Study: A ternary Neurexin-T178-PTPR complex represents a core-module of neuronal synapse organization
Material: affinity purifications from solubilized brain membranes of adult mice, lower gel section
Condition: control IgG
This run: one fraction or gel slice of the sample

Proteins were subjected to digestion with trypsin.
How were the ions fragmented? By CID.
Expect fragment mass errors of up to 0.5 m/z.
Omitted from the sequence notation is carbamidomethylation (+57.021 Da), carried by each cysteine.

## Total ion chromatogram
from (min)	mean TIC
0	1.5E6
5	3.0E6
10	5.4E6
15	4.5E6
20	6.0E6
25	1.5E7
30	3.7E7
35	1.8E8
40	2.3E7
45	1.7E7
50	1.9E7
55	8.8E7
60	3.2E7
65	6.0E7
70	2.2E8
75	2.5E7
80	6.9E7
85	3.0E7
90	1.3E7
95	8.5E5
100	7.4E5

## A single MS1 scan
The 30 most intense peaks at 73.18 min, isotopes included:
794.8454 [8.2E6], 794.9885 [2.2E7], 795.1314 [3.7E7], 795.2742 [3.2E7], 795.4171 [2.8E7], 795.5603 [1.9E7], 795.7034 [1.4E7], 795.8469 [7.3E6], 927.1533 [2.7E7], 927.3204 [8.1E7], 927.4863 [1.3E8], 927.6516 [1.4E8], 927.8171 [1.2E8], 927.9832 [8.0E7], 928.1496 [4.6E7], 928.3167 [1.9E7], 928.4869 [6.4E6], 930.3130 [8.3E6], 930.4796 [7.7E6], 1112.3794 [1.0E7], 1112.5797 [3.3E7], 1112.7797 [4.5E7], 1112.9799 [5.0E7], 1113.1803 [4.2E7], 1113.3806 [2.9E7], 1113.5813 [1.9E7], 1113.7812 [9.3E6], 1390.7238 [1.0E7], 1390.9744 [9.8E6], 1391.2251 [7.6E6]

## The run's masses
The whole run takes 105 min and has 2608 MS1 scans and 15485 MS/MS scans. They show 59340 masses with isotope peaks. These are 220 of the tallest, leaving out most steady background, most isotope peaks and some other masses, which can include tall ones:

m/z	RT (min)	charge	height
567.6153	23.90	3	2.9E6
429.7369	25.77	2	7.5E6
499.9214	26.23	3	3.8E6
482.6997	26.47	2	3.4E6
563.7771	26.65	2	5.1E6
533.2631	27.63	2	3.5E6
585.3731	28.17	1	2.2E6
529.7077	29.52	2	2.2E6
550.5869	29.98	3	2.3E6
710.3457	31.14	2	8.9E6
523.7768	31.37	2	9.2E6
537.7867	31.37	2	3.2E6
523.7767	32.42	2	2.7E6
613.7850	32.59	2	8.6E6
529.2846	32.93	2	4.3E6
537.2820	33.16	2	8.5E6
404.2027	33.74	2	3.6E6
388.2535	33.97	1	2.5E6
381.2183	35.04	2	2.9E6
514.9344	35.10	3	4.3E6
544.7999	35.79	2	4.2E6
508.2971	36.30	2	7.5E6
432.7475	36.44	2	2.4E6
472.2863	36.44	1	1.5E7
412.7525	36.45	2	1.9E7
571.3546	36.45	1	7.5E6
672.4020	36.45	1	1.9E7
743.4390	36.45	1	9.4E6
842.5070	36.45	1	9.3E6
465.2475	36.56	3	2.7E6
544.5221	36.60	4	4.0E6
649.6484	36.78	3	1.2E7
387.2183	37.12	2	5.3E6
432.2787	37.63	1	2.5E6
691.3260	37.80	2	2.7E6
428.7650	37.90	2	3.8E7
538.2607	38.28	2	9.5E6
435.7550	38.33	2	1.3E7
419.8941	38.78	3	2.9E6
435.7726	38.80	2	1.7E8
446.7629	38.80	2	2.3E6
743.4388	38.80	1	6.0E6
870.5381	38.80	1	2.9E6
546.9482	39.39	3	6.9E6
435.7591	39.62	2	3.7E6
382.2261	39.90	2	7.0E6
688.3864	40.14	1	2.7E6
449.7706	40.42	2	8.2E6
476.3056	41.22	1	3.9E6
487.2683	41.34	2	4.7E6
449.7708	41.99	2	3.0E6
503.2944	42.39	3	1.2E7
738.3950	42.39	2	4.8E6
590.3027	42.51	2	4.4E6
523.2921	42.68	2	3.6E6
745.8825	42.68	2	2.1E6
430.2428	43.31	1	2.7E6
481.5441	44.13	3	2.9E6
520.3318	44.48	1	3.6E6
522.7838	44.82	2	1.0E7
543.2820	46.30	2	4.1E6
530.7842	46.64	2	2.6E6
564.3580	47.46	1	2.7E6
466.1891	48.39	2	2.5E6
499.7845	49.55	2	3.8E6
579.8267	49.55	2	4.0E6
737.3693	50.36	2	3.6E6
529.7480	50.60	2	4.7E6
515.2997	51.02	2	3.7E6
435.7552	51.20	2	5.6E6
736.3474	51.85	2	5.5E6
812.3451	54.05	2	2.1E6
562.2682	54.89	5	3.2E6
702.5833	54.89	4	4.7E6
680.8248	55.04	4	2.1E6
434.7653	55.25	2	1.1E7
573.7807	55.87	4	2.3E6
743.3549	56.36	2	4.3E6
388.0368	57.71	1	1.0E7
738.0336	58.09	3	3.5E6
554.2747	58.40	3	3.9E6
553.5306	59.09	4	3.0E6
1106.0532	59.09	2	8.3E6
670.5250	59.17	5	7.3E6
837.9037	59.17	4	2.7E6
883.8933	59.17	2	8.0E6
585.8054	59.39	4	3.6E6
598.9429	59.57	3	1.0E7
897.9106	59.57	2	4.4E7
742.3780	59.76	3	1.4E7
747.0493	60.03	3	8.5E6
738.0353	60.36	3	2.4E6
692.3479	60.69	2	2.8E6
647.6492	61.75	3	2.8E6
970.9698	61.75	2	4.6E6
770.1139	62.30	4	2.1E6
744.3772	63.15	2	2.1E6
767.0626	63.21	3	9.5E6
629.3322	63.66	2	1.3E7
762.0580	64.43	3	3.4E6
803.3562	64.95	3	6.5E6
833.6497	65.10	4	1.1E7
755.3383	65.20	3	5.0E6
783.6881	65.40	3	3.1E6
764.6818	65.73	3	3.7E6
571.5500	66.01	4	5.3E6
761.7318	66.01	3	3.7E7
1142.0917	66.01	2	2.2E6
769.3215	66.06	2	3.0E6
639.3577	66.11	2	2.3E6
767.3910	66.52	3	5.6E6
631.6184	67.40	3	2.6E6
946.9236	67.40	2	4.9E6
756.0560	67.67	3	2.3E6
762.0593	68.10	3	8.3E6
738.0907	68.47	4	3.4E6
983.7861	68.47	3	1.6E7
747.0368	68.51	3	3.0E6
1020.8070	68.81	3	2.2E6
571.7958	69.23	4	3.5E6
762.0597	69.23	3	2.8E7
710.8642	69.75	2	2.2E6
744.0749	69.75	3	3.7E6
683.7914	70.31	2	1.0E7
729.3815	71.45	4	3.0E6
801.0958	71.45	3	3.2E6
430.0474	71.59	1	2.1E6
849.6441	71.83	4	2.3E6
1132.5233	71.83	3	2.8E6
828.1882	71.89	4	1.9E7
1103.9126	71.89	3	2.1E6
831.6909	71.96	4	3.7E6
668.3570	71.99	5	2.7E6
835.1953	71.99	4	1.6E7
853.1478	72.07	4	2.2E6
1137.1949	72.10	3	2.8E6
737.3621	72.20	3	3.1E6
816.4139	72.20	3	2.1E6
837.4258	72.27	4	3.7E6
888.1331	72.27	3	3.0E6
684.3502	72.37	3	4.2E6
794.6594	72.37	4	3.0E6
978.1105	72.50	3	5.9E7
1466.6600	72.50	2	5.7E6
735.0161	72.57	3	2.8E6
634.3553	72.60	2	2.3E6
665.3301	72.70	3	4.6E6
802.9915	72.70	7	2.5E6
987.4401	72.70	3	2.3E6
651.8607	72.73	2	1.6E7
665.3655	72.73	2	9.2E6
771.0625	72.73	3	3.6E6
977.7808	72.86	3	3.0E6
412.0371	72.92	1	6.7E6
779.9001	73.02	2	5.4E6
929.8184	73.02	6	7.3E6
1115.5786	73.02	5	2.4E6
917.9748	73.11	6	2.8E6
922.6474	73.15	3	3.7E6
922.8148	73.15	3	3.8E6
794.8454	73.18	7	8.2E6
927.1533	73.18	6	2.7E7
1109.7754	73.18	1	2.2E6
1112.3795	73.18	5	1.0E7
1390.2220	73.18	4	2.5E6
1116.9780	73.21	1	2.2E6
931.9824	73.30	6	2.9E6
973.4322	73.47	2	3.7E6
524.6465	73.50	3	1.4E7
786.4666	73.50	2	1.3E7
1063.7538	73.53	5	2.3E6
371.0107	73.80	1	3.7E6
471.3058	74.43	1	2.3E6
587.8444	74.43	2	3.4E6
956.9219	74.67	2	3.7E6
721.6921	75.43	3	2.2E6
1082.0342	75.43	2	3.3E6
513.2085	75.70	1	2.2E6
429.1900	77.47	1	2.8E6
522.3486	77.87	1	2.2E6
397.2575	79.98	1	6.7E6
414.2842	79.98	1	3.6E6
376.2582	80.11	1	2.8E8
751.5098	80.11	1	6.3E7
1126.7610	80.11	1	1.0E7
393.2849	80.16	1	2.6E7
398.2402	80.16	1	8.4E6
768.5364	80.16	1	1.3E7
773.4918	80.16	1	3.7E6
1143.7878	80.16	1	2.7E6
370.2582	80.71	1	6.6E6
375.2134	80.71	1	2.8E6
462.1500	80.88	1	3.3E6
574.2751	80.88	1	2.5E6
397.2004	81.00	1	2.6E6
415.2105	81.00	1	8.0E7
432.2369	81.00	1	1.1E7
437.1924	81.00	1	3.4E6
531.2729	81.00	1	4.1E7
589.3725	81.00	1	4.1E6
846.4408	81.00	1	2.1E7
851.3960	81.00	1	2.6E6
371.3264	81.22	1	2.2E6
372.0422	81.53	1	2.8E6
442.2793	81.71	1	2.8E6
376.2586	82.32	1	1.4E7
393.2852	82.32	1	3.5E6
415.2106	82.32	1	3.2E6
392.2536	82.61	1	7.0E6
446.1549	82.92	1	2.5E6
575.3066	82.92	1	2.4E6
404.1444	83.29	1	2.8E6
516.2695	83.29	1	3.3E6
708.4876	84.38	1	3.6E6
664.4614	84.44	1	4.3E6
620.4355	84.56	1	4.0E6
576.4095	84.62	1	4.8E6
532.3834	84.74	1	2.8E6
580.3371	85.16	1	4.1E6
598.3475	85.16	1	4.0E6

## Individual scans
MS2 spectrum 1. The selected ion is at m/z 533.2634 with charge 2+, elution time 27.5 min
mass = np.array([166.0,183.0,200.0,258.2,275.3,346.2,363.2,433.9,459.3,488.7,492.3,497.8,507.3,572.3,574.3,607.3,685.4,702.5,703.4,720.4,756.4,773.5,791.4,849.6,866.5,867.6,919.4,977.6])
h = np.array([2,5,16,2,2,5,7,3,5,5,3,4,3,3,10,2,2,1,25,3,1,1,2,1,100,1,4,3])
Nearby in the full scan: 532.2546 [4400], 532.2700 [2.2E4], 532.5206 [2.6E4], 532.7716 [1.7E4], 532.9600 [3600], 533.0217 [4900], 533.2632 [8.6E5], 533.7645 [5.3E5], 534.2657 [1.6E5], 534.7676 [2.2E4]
Peptide: AQYEDIAQK - 0.99
Peaks accounted for:
183.0: b2-NH3
200.0: b2
258.2: y2-NH3
275.3: y2
363.2: b3
433.9: y7 2+
459.3: y4
488.7: y8-H2O 2+
492.3: b4
497.8: y8 2+
574.3: y5
607.3: b5
685.4: y6-H2O
703.4: y6
720.4: b6
773.5: b7-H2O
791.4: b7
866.5: y7
867.6: y7 M+1
919.4: b8
977.6: y8-NH3

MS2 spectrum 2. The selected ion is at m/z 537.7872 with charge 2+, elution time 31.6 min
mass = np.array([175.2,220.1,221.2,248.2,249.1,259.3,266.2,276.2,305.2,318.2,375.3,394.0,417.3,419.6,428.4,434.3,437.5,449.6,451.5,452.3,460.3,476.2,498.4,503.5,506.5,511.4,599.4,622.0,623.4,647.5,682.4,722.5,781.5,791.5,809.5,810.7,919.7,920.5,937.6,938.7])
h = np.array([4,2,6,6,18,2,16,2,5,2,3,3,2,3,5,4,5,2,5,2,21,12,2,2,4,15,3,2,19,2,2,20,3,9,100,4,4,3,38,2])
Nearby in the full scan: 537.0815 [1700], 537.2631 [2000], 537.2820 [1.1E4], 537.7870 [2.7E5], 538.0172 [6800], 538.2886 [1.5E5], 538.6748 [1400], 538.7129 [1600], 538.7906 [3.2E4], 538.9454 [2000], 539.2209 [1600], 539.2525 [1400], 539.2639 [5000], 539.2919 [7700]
Peptide: HQSVFTVTR - 0.99
Peaks accounted for:
175.2: y1
248.2: b2-H2O
249.1: b2-NH3
259.3: y2-NH3
266.2: b2
276.2: y2
375.3: y3
434.3: b4-H2O
460.3: y8-H2O 2+
476.2: y4
599.4: b5
623.4: y5
682.4: b6-H2O
722.5: y6
781.5: b7-H2O
791.5: y7-H2O
809.5: y7
810.7: y7 M+1
919.7: y8-H2O
937.6: y8
938.7: y8 M+1

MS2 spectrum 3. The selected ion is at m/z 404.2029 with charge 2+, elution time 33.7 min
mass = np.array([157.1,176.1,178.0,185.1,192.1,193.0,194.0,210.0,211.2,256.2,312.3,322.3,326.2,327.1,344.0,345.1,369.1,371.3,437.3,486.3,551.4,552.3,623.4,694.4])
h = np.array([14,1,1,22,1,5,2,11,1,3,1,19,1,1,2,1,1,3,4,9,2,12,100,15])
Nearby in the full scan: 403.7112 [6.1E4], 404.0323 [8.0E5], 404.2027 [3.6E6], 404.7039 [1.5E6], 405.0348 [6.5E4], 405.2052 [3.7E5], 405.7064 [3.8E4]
Peptide: LAADDFR - 0.99
Peaks accounted for:
157.1: y1-H2O or a2
185.1: b2
256.2: b3
322.3: y2
371.3: b4
437.3: y3
486.3: b5
552.3: y4
623.4: y5
694.4: y6

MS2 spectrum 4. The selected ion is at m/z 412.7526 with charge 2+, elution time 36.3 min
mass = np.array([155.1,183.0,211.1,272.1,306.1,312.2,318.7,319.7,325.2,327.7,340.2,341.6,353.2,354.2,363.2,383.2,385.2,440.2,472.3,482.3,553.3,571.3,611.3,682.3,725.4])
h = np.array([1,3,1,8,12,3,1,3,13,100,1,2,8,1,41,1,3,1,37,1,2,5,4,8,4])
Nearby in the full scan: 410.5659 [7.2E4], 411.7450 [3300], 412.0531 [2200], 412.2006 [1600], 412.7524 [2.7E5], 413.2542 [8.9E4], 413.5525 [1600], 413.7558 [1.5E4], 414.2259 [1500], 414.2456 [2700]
Peptide: TAVAPLPR - 0.75 / TVAPALPR - 0.15
Different peptides fit this precursor.
Peaks accounted for (first sequence):
325.2: b4-H2O
385.2: y3
440.2: b5

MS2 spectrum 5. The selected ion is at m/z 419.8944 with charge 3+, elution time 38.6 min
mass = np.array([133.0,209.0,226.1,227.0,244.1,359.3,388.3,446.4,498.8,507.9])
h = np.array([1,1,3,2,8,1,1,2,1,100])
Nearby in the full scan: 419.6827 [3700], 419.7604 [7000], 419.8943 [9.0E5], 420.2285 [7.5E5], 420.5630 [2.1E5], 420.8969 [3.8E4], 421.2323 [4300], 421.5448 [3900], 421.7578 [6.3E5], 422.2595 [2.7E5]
Peptide: DQPRPAFSAIR - 0.90
Peaks accounted for:
226.1: b2-H2O
244.1: b2
359.3: y3
446.4: y4
507.9: y9 2+

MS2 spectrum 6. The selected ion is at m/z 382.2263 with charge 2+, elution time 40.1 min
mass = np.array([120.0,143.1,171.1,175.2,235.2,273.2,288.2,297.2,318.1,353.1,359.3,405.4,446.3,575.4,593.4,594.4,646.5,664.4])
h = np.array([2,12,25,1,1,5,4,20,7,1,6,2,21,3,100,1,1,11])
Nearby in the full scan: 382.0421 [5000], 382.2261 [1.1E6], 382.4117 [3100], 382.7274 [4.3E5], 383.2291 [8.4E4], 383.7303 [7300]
Peptide: VAFSALR - 0.99
Peaks accounted for:
143.1: a2
171.1: b2
175.2: y1
288.2: y2
297.2: y5 2+
318.1: b3
359.3: y3
446.3: y4
575.4: y5-H2O
593.4: y5
594.4: y5 M+1
664.4: y6

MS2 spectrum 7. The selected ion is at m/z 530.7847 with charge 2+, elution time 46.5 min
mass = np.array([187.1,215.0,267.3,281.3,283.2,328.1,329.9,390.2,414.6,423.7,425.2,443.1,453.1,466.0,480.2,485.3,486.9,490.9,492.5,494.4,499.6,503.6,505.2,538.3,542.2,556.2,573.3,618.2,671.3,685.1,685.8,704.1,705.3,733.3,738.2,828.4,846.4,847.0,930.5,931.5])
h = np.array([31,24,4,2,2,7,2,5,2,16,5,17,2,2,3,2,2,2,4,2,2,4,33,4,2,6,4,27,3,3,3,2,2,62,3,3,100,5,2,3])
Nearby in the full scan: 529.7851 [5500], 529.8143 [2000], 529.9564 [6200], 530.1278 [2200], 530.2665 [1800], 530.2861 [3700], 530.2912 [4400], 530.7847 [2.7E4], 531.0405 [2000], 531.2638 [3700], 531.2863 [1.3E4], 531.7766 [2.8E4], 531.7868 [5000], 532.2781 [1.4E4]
Peptide: TLLDIDNTR - 0.99
Peaks accounted for:
187.1: a2
215.0: b2
328.1: b3
390.2: y3
423.7: y7 2+
425.2: b4-H2O
443.1: b4
480.2: y8 2+
505.2: y4
538.3: b5-H2O
556.2: b5
618.2: y5
671.3: b6
733.3: y6
828.4: y7-H2O
846.4: y7

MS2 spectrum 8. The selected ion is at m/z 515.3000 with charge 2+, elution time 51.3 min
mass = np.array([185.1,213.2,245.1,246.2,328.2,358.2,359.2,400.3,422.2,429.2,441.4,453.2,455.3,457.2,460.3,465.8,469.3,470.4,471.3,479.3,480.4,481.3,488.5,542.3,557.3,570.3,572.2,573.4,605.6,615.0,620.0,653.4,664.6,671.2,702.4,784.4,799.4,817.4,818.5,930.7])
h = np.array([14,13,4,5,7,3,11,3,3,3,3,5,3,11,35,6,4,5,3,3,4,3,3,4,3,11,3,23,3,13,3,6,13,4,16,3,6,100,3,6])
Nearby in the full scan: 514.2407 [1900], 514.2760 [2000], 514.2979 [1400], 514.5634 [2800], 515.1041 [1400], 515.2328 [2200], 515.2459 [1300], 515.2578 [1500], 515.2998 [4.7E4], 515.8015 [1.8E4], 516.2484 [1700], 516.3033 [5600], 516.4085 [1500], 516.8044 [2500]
Peptide: VLDELTLAR - 0.99
Peaks accounted for:
185.1: a2
213.2: b2
246.2: y2
328.2: b3
359.2: y3
429.2: a4
457.2: b4
460.3: y4
465.8: y8 2+
542.3: a5
570.3: b5
573.4: y5
653.4: b6-H2O
702.4: y6
784.4: b7
799.4: y7-H2O
817.4: y7
818.5: y7 M+1

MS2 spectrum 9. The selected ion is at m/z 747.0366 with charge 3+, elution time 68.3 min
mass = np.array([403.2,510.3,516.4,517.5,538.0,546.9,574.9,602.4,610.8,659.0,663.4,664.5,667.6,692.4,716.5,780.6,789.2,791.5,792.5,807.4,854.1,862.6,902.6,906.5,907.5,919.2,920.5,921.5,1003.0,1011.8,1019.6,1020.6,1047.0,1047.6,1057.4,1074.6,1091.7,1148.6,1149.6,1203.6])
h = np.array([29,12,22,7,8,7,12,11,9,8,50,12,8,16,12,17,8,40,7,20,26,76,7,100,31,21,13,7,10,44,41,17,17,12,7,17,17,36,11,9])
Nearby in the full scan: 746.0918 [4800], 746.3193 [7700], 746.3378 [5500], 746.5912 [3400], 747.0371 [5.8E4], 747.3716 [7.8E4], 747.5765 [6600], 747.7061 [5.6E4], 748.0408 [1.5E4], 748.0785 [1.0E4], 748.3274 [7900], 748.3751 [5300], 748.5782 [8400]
Peptide: (fo)-LGEHNIDVLEGNEQFINAAK - 0.65
Peaks accounted for:
403.2: y4
510.3: b9 2+
516.4: y5
517.5: y5 M+1
574.9: b10 2+
610.8: y11 2+
663.4: y6
664.5: y6 M+1
667.6: y12 2+
692.4: b6
789.2: b14 2+
791.5: y7
792.5: y7 M+1
807.4: b7
862.6: b15 2+
902.6: y8-H2O
906.5: b8
907.5: b8 M+1
919.2: b16 2+
920.5: y8
921.5: y8 M+1
1003.0: b18-NH3 2+ or b18-H2O 2+
1011.8: b18 2+
1019.6: b9
1020.6: b9 M+1
1047.0: b19 2+
1091.7: y10
1148.6: b10
1149.6: b10 M+1
1203.6: y11-NH3

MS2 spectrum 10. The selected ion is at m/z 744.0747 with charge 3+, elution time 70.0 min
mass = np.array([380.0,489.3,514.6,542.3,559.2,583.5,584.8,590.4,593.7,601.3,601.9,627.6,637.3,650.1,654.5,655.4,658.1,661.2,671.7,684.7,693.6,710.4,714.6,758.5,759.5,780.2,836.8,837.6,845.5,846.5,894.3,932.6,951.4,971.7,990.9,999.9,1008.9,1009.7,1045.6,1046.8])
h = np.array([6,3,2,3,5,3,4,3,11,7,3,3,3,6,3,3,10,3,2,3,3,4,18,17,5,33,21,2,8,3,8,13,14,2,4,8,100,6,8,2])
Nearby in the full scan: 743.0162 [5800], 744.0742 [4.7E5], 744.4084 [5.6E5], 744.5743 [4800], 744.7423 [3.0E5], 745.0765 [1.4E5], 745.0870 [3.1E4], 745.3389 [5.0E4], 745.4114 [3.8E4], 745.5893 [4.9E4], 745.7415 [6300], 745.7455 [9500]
Peptide: TLDNDIM(ox)LIKLSSPVTLNAR - 0.90
Peaks accounted for:
542.3: b5-NH3
559.2: b5
593.7: y11 2+
650.1: y12 2+
654.5: b6-H2O
780.2: y14 2+
836.8: y15 2+
894.3: y16 2+
932.6: b8
951.4: y17 2+
1008.9: y18 2+
1045.6: b9
1046.8: b9 M+1

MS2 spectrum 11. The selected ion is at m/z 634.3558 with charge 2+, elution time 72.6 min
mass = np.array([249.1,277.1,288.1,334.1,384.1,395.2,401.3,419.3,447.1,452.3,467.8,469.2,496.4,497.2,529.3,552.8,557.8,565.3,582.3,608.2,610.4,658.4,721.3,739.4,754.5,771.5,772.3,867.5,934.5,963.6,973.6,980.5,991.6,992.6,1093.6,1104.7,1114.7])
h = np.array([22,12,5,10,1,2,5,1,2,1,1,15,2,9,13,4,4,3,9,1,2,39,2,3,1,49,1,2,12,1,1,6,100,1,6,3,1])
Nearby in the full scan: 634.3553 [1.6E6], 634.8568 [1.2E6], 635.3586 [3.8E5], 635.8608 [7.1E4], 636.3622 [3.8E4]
Peptide: YLGYLEQLLR - 0.99
Peaks accounted for:
249.1: a2
277.1: b2
288.1: y2
334.1: b3
401.3: y3
469.2: a4
497.2: b4
529.3: y4
552.8: y9 2+
582.3: a5
658.4: y5
721.3: b6-H2O
739.4: b6
771.5: y6
772.3: y6 M+1
867.5: b7
934.5: y7
973.6: y8-H2O
980.5: b8
991.6: y8
992.6: y8 M+1
1093.6: b9
1104.7: y9

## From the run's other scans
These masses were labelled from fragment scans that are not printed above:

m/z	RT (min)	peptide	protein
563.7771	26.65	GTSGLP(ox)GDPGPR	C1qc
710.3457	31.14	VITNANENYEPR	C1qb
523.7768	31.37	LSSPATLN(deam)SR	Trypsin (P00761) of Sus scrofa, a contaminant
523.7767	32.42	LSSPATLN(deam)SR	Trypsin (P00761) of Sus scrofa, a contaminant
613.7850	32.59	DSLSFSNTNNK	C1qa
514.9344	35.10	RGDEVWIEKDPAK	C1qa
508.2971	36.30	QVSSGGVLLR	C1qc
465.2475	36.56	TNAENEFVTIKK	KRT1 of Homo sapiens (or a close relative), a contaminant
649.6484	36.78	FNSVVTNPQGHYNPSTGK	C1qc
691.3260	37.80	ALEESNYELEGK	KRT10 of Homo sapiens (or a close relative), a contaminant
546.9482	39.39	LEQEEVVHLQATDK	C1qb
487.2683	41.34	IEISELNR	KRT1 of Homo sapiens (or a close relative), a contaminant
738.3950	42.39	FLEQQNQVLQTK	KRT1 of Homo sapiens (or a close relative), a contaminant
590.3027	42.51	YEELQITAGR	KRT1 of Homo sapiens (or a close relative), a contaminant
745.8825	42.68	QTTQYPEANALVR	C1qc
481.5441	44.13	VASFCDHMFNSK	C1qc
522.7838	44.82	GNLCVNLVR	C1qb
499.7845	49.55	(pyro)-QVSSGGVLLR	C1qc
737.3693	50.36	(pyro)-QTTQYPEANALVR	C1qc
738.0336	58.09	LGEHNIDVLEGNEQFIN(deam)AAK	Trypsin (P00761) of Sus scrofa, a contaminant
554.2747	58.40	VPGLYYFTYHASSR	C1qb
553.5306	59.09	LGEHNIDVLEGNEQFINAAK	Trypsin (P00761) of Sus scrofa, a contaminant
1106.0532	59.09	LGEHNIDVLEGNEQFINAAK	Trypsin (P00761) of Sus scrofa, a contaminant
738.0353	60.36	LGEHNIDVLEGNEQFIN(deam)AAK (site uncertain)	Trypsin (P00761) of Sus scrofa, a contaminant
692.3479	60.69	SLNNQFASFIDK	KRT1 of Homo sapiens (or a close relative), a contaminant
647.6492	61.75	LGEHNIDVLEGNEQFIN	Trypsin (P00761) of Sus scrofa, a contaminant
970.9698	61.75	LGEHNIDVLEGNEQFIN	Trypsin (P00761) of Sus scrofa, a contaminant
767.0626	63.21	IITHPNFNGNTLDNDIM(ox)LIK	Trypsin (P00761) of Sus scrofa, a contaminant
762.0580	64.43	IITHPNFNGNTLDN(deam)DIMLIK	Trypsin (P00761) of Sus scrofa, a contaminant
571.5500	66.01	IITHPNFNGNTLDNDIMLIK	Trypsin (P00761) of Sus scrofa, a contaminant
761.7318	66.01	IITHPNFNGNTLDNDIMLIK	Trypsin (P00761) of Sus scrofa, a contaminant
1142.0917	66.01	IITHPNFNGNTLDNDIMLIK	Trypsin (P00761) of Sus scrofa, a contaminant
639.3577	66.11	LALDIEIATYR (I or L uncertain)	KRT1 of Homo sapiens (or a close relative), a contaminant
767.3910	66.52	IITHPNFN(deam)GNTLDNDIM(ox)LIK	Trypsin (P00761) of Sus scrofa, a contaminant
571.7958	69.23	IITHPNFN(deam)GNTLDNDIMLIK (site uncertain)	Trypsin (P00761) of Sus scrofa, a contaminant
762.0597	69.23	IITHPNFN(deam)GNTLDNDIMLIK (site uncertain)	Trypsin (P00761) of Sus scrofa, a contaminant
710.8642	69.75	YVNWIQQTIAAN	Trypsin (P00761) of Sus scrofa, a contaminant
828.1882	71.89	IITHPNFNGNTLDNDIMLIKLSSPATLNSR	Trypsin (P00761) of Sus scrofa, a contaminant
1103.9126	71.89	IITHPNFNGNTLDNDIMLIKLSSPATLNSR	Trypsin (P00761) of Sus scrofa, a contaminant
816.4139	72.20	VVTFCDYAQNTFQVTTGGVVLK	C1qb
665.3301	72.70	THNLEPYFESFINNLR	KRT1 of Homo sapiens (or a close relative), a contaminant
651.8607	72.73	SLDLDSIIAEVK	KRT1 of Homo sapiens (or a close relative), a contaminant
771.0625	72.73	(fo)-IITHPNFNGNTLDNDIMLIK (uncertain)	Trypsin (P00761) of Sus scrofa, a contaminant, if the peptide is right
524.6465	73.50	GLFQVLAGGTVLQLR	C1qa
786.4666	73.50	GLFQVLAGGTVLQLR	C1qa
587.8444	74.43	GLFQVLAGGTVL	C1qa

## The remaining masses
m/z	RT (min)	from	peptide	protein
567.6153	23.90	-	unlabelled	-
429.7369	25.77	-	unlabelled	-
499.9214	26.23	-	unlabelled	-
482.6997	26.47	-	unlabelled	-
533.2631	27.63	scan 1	AQYEDIAQK	KRT1 of Homo sapiens (or a close relative), a contaminant
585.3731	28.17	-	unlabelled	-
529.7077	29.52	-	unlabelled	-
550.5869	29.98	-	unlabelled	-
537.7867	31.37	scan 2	HQSVFTVTR	C1qc
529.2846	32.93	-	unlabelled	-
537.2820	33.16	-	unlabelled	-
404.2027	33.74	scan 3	LAADDFR	KRT10 of Homo sapiens (or a close relative), a contaminant
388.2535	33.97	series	probably an ethoxylated polymer, in a series 44.026 Da apart in neutral mass	-
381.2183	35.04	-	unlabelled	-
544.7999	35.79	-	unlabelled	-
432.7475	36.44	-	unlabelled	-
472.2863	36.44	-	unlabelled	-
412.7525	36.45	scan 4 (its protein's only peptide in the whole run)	TAVAPLPR (uncertain)	Kbtbd11, if the peptide is right (rests on one peptide)
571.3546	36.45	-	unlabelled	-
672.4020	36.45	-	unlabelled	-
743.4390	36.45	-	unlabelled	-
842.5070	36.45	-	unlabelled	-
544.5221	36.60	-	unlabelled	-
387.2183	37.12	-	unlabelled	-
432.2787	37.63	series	probably an ethoxylated polymer, in a series 44.026 Da apart in neutral mass	-
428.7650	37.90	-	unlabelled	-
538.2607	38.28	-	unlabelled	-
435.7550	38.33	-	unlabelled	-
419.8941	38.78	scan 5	DQPRPAFSAIR	C1qa
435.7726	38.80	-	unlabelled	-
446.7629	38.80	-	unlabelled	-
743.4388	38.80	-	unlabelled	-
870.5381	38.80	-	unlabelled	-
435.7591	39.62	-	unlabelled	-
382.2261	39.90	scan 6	VAFSALR	C1qb (or a close relative)
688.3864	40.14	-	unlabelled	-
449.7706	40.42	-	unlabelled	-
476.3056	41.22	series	probably an ethoxylated polymer, in a series 44.026 Da apart in neutral mass	-
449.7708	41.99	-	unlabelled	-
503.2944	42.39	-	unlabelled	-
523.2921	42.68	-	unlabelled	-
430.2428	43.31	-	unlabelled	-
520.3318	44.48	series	probably an ethoxylated polymer, in a series 44.026 Da apart in neutral mass	-
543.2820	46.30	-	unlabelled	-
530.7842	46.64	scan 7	TLLDIDNTR	KRT9 of Homo sapiens (or a close relative), a contaminant
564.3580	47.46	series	probably an ethoxylated polymer, in a series 44.026 Da apart in neutral mass	-
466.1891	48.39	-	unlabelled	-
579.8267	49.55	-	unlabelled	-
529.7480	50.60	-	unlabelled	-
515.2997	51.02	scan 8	VLDELTLAR	KRT16 of Homo sapiens (or a close relative), a contaminant
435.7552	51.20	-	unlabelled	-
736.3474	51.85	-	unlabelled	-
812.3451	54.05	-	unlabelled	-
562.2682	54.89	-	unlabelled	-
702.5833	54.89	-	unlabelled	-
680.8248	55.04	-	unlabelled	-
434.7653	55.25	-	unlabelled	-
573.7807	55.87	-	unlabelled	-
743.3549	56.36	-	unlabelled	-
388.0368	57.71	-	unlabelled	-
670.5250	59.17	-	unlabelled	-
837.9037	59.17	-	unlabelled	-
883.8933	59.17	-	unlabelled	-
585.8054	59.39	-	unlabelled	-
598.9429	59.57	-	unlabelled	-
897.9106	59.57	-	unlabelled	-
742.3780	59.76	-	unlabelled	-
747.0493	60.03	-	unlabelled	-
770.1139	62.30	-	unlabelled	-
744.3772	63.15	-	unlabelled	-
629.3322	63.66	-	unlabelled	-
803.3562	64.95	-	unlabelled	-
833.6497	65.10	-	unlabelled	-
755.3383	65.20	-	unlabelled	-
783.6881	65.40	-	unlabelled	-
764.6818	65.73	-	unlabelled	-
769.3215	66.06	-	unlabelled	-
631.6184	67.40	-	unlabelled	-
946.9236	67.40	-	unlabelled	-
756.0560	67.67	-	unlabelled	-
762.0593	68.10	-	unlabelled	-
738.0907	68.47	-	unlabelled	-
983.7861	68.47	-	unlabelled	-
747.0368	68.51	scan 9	(fo)-LGEHNIDVLEGNEQFINAAK (uncertain)	Trypsin (P00761) of Sus scrofa, a contaminant, if the peptide is right
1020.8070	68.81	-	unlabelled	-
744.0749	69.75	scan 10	TLDNDIM(ox)LIKLSSPVTLNAR	Try10
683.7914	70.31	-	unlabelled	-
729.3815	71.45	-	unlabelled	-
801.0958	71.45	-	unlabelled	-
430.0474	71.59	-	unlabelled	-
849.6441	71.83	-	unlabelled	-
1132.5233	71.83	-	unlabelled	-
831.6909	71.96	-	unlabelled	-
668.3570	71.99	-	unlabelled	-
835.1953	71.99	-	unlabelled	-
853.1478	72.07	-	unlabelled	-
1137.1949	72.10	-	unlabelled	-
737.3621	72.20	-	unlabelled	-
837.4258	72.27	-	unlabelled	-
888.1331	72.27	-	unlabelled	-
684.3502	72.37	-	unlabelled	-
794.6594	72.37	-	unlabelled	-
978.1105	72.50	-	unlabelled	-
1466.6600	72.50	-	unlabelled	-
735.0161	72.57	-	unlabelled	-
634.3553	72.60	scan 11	YLGYLEQLLR	CSN1S1 of Bos taurus, a contaminant
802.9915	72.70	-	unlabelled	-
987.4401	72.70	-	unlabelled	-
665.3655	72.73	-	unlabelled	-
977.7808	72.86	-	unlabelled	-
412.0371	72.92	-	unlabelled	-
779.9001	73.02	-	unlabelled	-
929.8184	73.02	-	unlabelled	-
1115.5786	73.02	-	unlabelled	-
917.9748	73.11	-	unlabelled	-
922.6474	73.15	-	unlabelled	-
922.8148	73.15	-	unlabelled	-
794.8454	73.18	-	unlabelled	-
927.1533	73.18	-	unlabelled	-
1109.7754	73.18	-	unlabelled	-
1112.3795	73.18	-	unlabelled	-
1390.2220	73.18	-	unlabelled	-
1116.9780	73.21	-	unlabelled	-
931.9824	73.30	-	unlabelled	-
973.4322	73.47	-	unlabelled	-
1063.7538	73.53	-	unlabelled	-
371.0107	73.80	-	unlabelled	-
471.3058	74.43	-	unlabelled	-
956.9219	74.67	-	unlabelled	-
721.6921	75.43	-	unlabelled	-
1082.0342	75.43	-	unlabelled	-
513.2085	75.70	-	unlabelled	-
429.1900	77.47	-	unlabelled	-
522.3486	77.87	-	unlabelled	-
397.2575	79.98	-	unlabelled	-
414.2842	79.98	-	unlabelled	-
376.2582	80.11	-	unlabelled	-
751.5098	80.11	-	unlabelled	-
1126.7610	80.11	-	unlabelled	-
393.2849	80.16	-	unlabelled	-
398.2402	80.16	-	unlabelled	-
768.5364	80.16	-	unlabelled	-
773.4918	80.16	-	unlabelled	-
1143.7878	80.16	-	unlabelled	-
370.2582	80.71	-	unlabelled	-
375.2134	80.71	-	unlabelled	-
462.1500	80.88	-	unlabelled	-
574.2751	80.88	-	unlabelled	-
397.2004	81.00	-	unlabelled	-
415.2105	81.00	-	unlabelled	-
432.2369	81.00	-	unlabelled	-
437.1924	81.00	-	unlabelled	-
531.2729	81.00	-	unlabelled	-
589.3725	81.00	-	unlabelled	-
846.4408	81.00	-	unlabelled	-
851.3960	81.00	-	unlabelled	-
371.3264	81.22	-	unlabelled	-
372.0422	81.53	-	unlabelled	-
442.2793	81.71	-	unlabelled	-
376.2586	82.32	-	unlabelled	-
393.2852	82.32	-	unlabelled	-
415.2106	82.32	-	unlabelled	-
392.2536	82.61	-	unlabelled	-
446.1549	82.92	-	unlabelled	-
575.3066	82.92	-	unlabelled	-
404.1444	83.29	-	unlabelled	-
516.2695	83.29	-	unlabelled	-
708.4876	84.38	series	probably an ethoxylated polymer, in a series 44.026 Da apart in neutral mass	-
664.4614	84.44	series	probably an ethoxylated polymer, in a series 44.026 Da apart in neutral mass	-
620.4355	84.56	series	probably an ethoxylated polymer, in a series 44.026 Da apart in neutral mass	-
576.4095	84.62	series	probably an ethoxylated polymer, in a series 44.026 Da apart in neutral mass	-
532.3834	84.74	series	probably an ethoxylated polymer, in a series 44.026 Da apart in neutral mass	-
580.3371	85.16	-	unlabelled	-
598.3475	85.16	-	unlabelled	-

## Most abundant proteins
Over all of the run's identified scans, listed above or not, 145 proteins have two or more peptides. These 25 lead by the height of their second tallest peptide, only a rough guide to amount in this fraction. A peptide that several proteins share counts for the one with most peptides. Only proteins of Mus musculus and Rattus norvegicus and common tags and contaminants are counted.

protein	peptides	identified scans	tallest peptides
Trypsin (P00761, Sus scrofa), a common contaminant	35	349	2.4E8 1.1E8 9.9E7
Complement C1q subcomponent subunit B (C1qb, P14106)	11	50	1.2E7 1.0E7 8.9E6
Complement C1q subcomponent subunit A (C1qa, P98086)	13	41	1.4E7 8.6E6 4.3E6
Complement C1q subcomponent subunit C (C1qc, Q02105)	10	57	1.2E7 7.5E6 5.1E6
Keratin, type II cytoskeletal 1 (KRT1, P04264, Homo sapiens), a common contaminant	53	156	1.6E7 4.8E6 4.7E6
trypsin (Try10, Q792Z1)	3	6	3.7E6 3.0E6 1.4E5
Keratin, type I cytoskeletal 16 (KRT16, P08779, Homo sapiens), a common contaminant	40	73	3.7E6 2.9E6 1.6E6
Keratin, type I cytoskeletal 10 (KRT10, P13645, Homo sapiens), a common contaminant	41	82	3.6E6 2.7E6 2.6E6
Keratin, type I cytoskeletal 9 (KRT9, P35527, Homo sapiens), a common contaminant	42	96	4.2E6 2.6E6 1.5E6
Alpha-S1-casein (CSN1S1, P02662, Bos taurus), a common contaminant	9	15	2.3E6 2.1E6 3.9E5
Actin, cytoplasmic 1 (Actb, P60710)	18	40	1.4E6 1.4E6 1.0E6
Keratin, type II cytoskeletal 6B (KRT6B, P04259, Homo sapiens), a common contaminant	44	70	1.5E6 1.3E6 1.1E6
Albumin (ALB, P02769, Bos taurus), a common contaminant	33	62	1.7E6 1.2E6 1.2E6
Myelin proteolipid protein (Plp1, P60202)	8	9	1.4E6 1.2E6 8.4E5
Keratin, type I cytoskeletal 14 (KRT14, P02533, Homo sapiens), a common contaminant	21	58	1.5E6 1.0E6 9.4E5
ADP/ATP translocase 1 (Slc25a4, P48962)	17	23	1.2E6 1.0E6 9.3E5
Keratin, type II cytoskeletal 2 epidermal (KRT2, P35908, Homo sapiens), a common contaminant	33	44	1.1E6 7.0E5 3.7E5
Keratin, type II cytoskeletal 6A (KRT6A, P02538, Homo sapiens), a common contaminant	6	9	9.8E5 7.0E5 3.5E5
Keratin, type II cytoskeletal 5 (KRT5, P13647, Homo sapiens), a common contaminant	23	34	7.1E5 6.9E5 6.4E5
MAb 31C6 light chain (LC, A0A0B6VQ20)	26	42	7.6E5 6.3E5 3.2E5
Calcium/calmodulin-dependent protein kinase type II subunit alpha (Camk2a, P11798)	20	32	8.8E5 6.3E5 5.8E5
2',3'-cyclic-nucleotide 3'-phosphodiesterase (Cnp, P16330)	27	44	7.0E5 5.5E5 4.4E5
Guanine nucleotide-binding protein G(o) subunit alpha (Gnao1, P18872)	15	26	6.0E5 4.8E5 4.6E5
ADP/ATP translocase 2 (Slc25a5, P51881)	7	10	4.8E5 4.1E5 2.7E5
Beta-synuclein (Sncb, Q91ZZ3)	8	12	1.0E6 3.9E5 1.6E5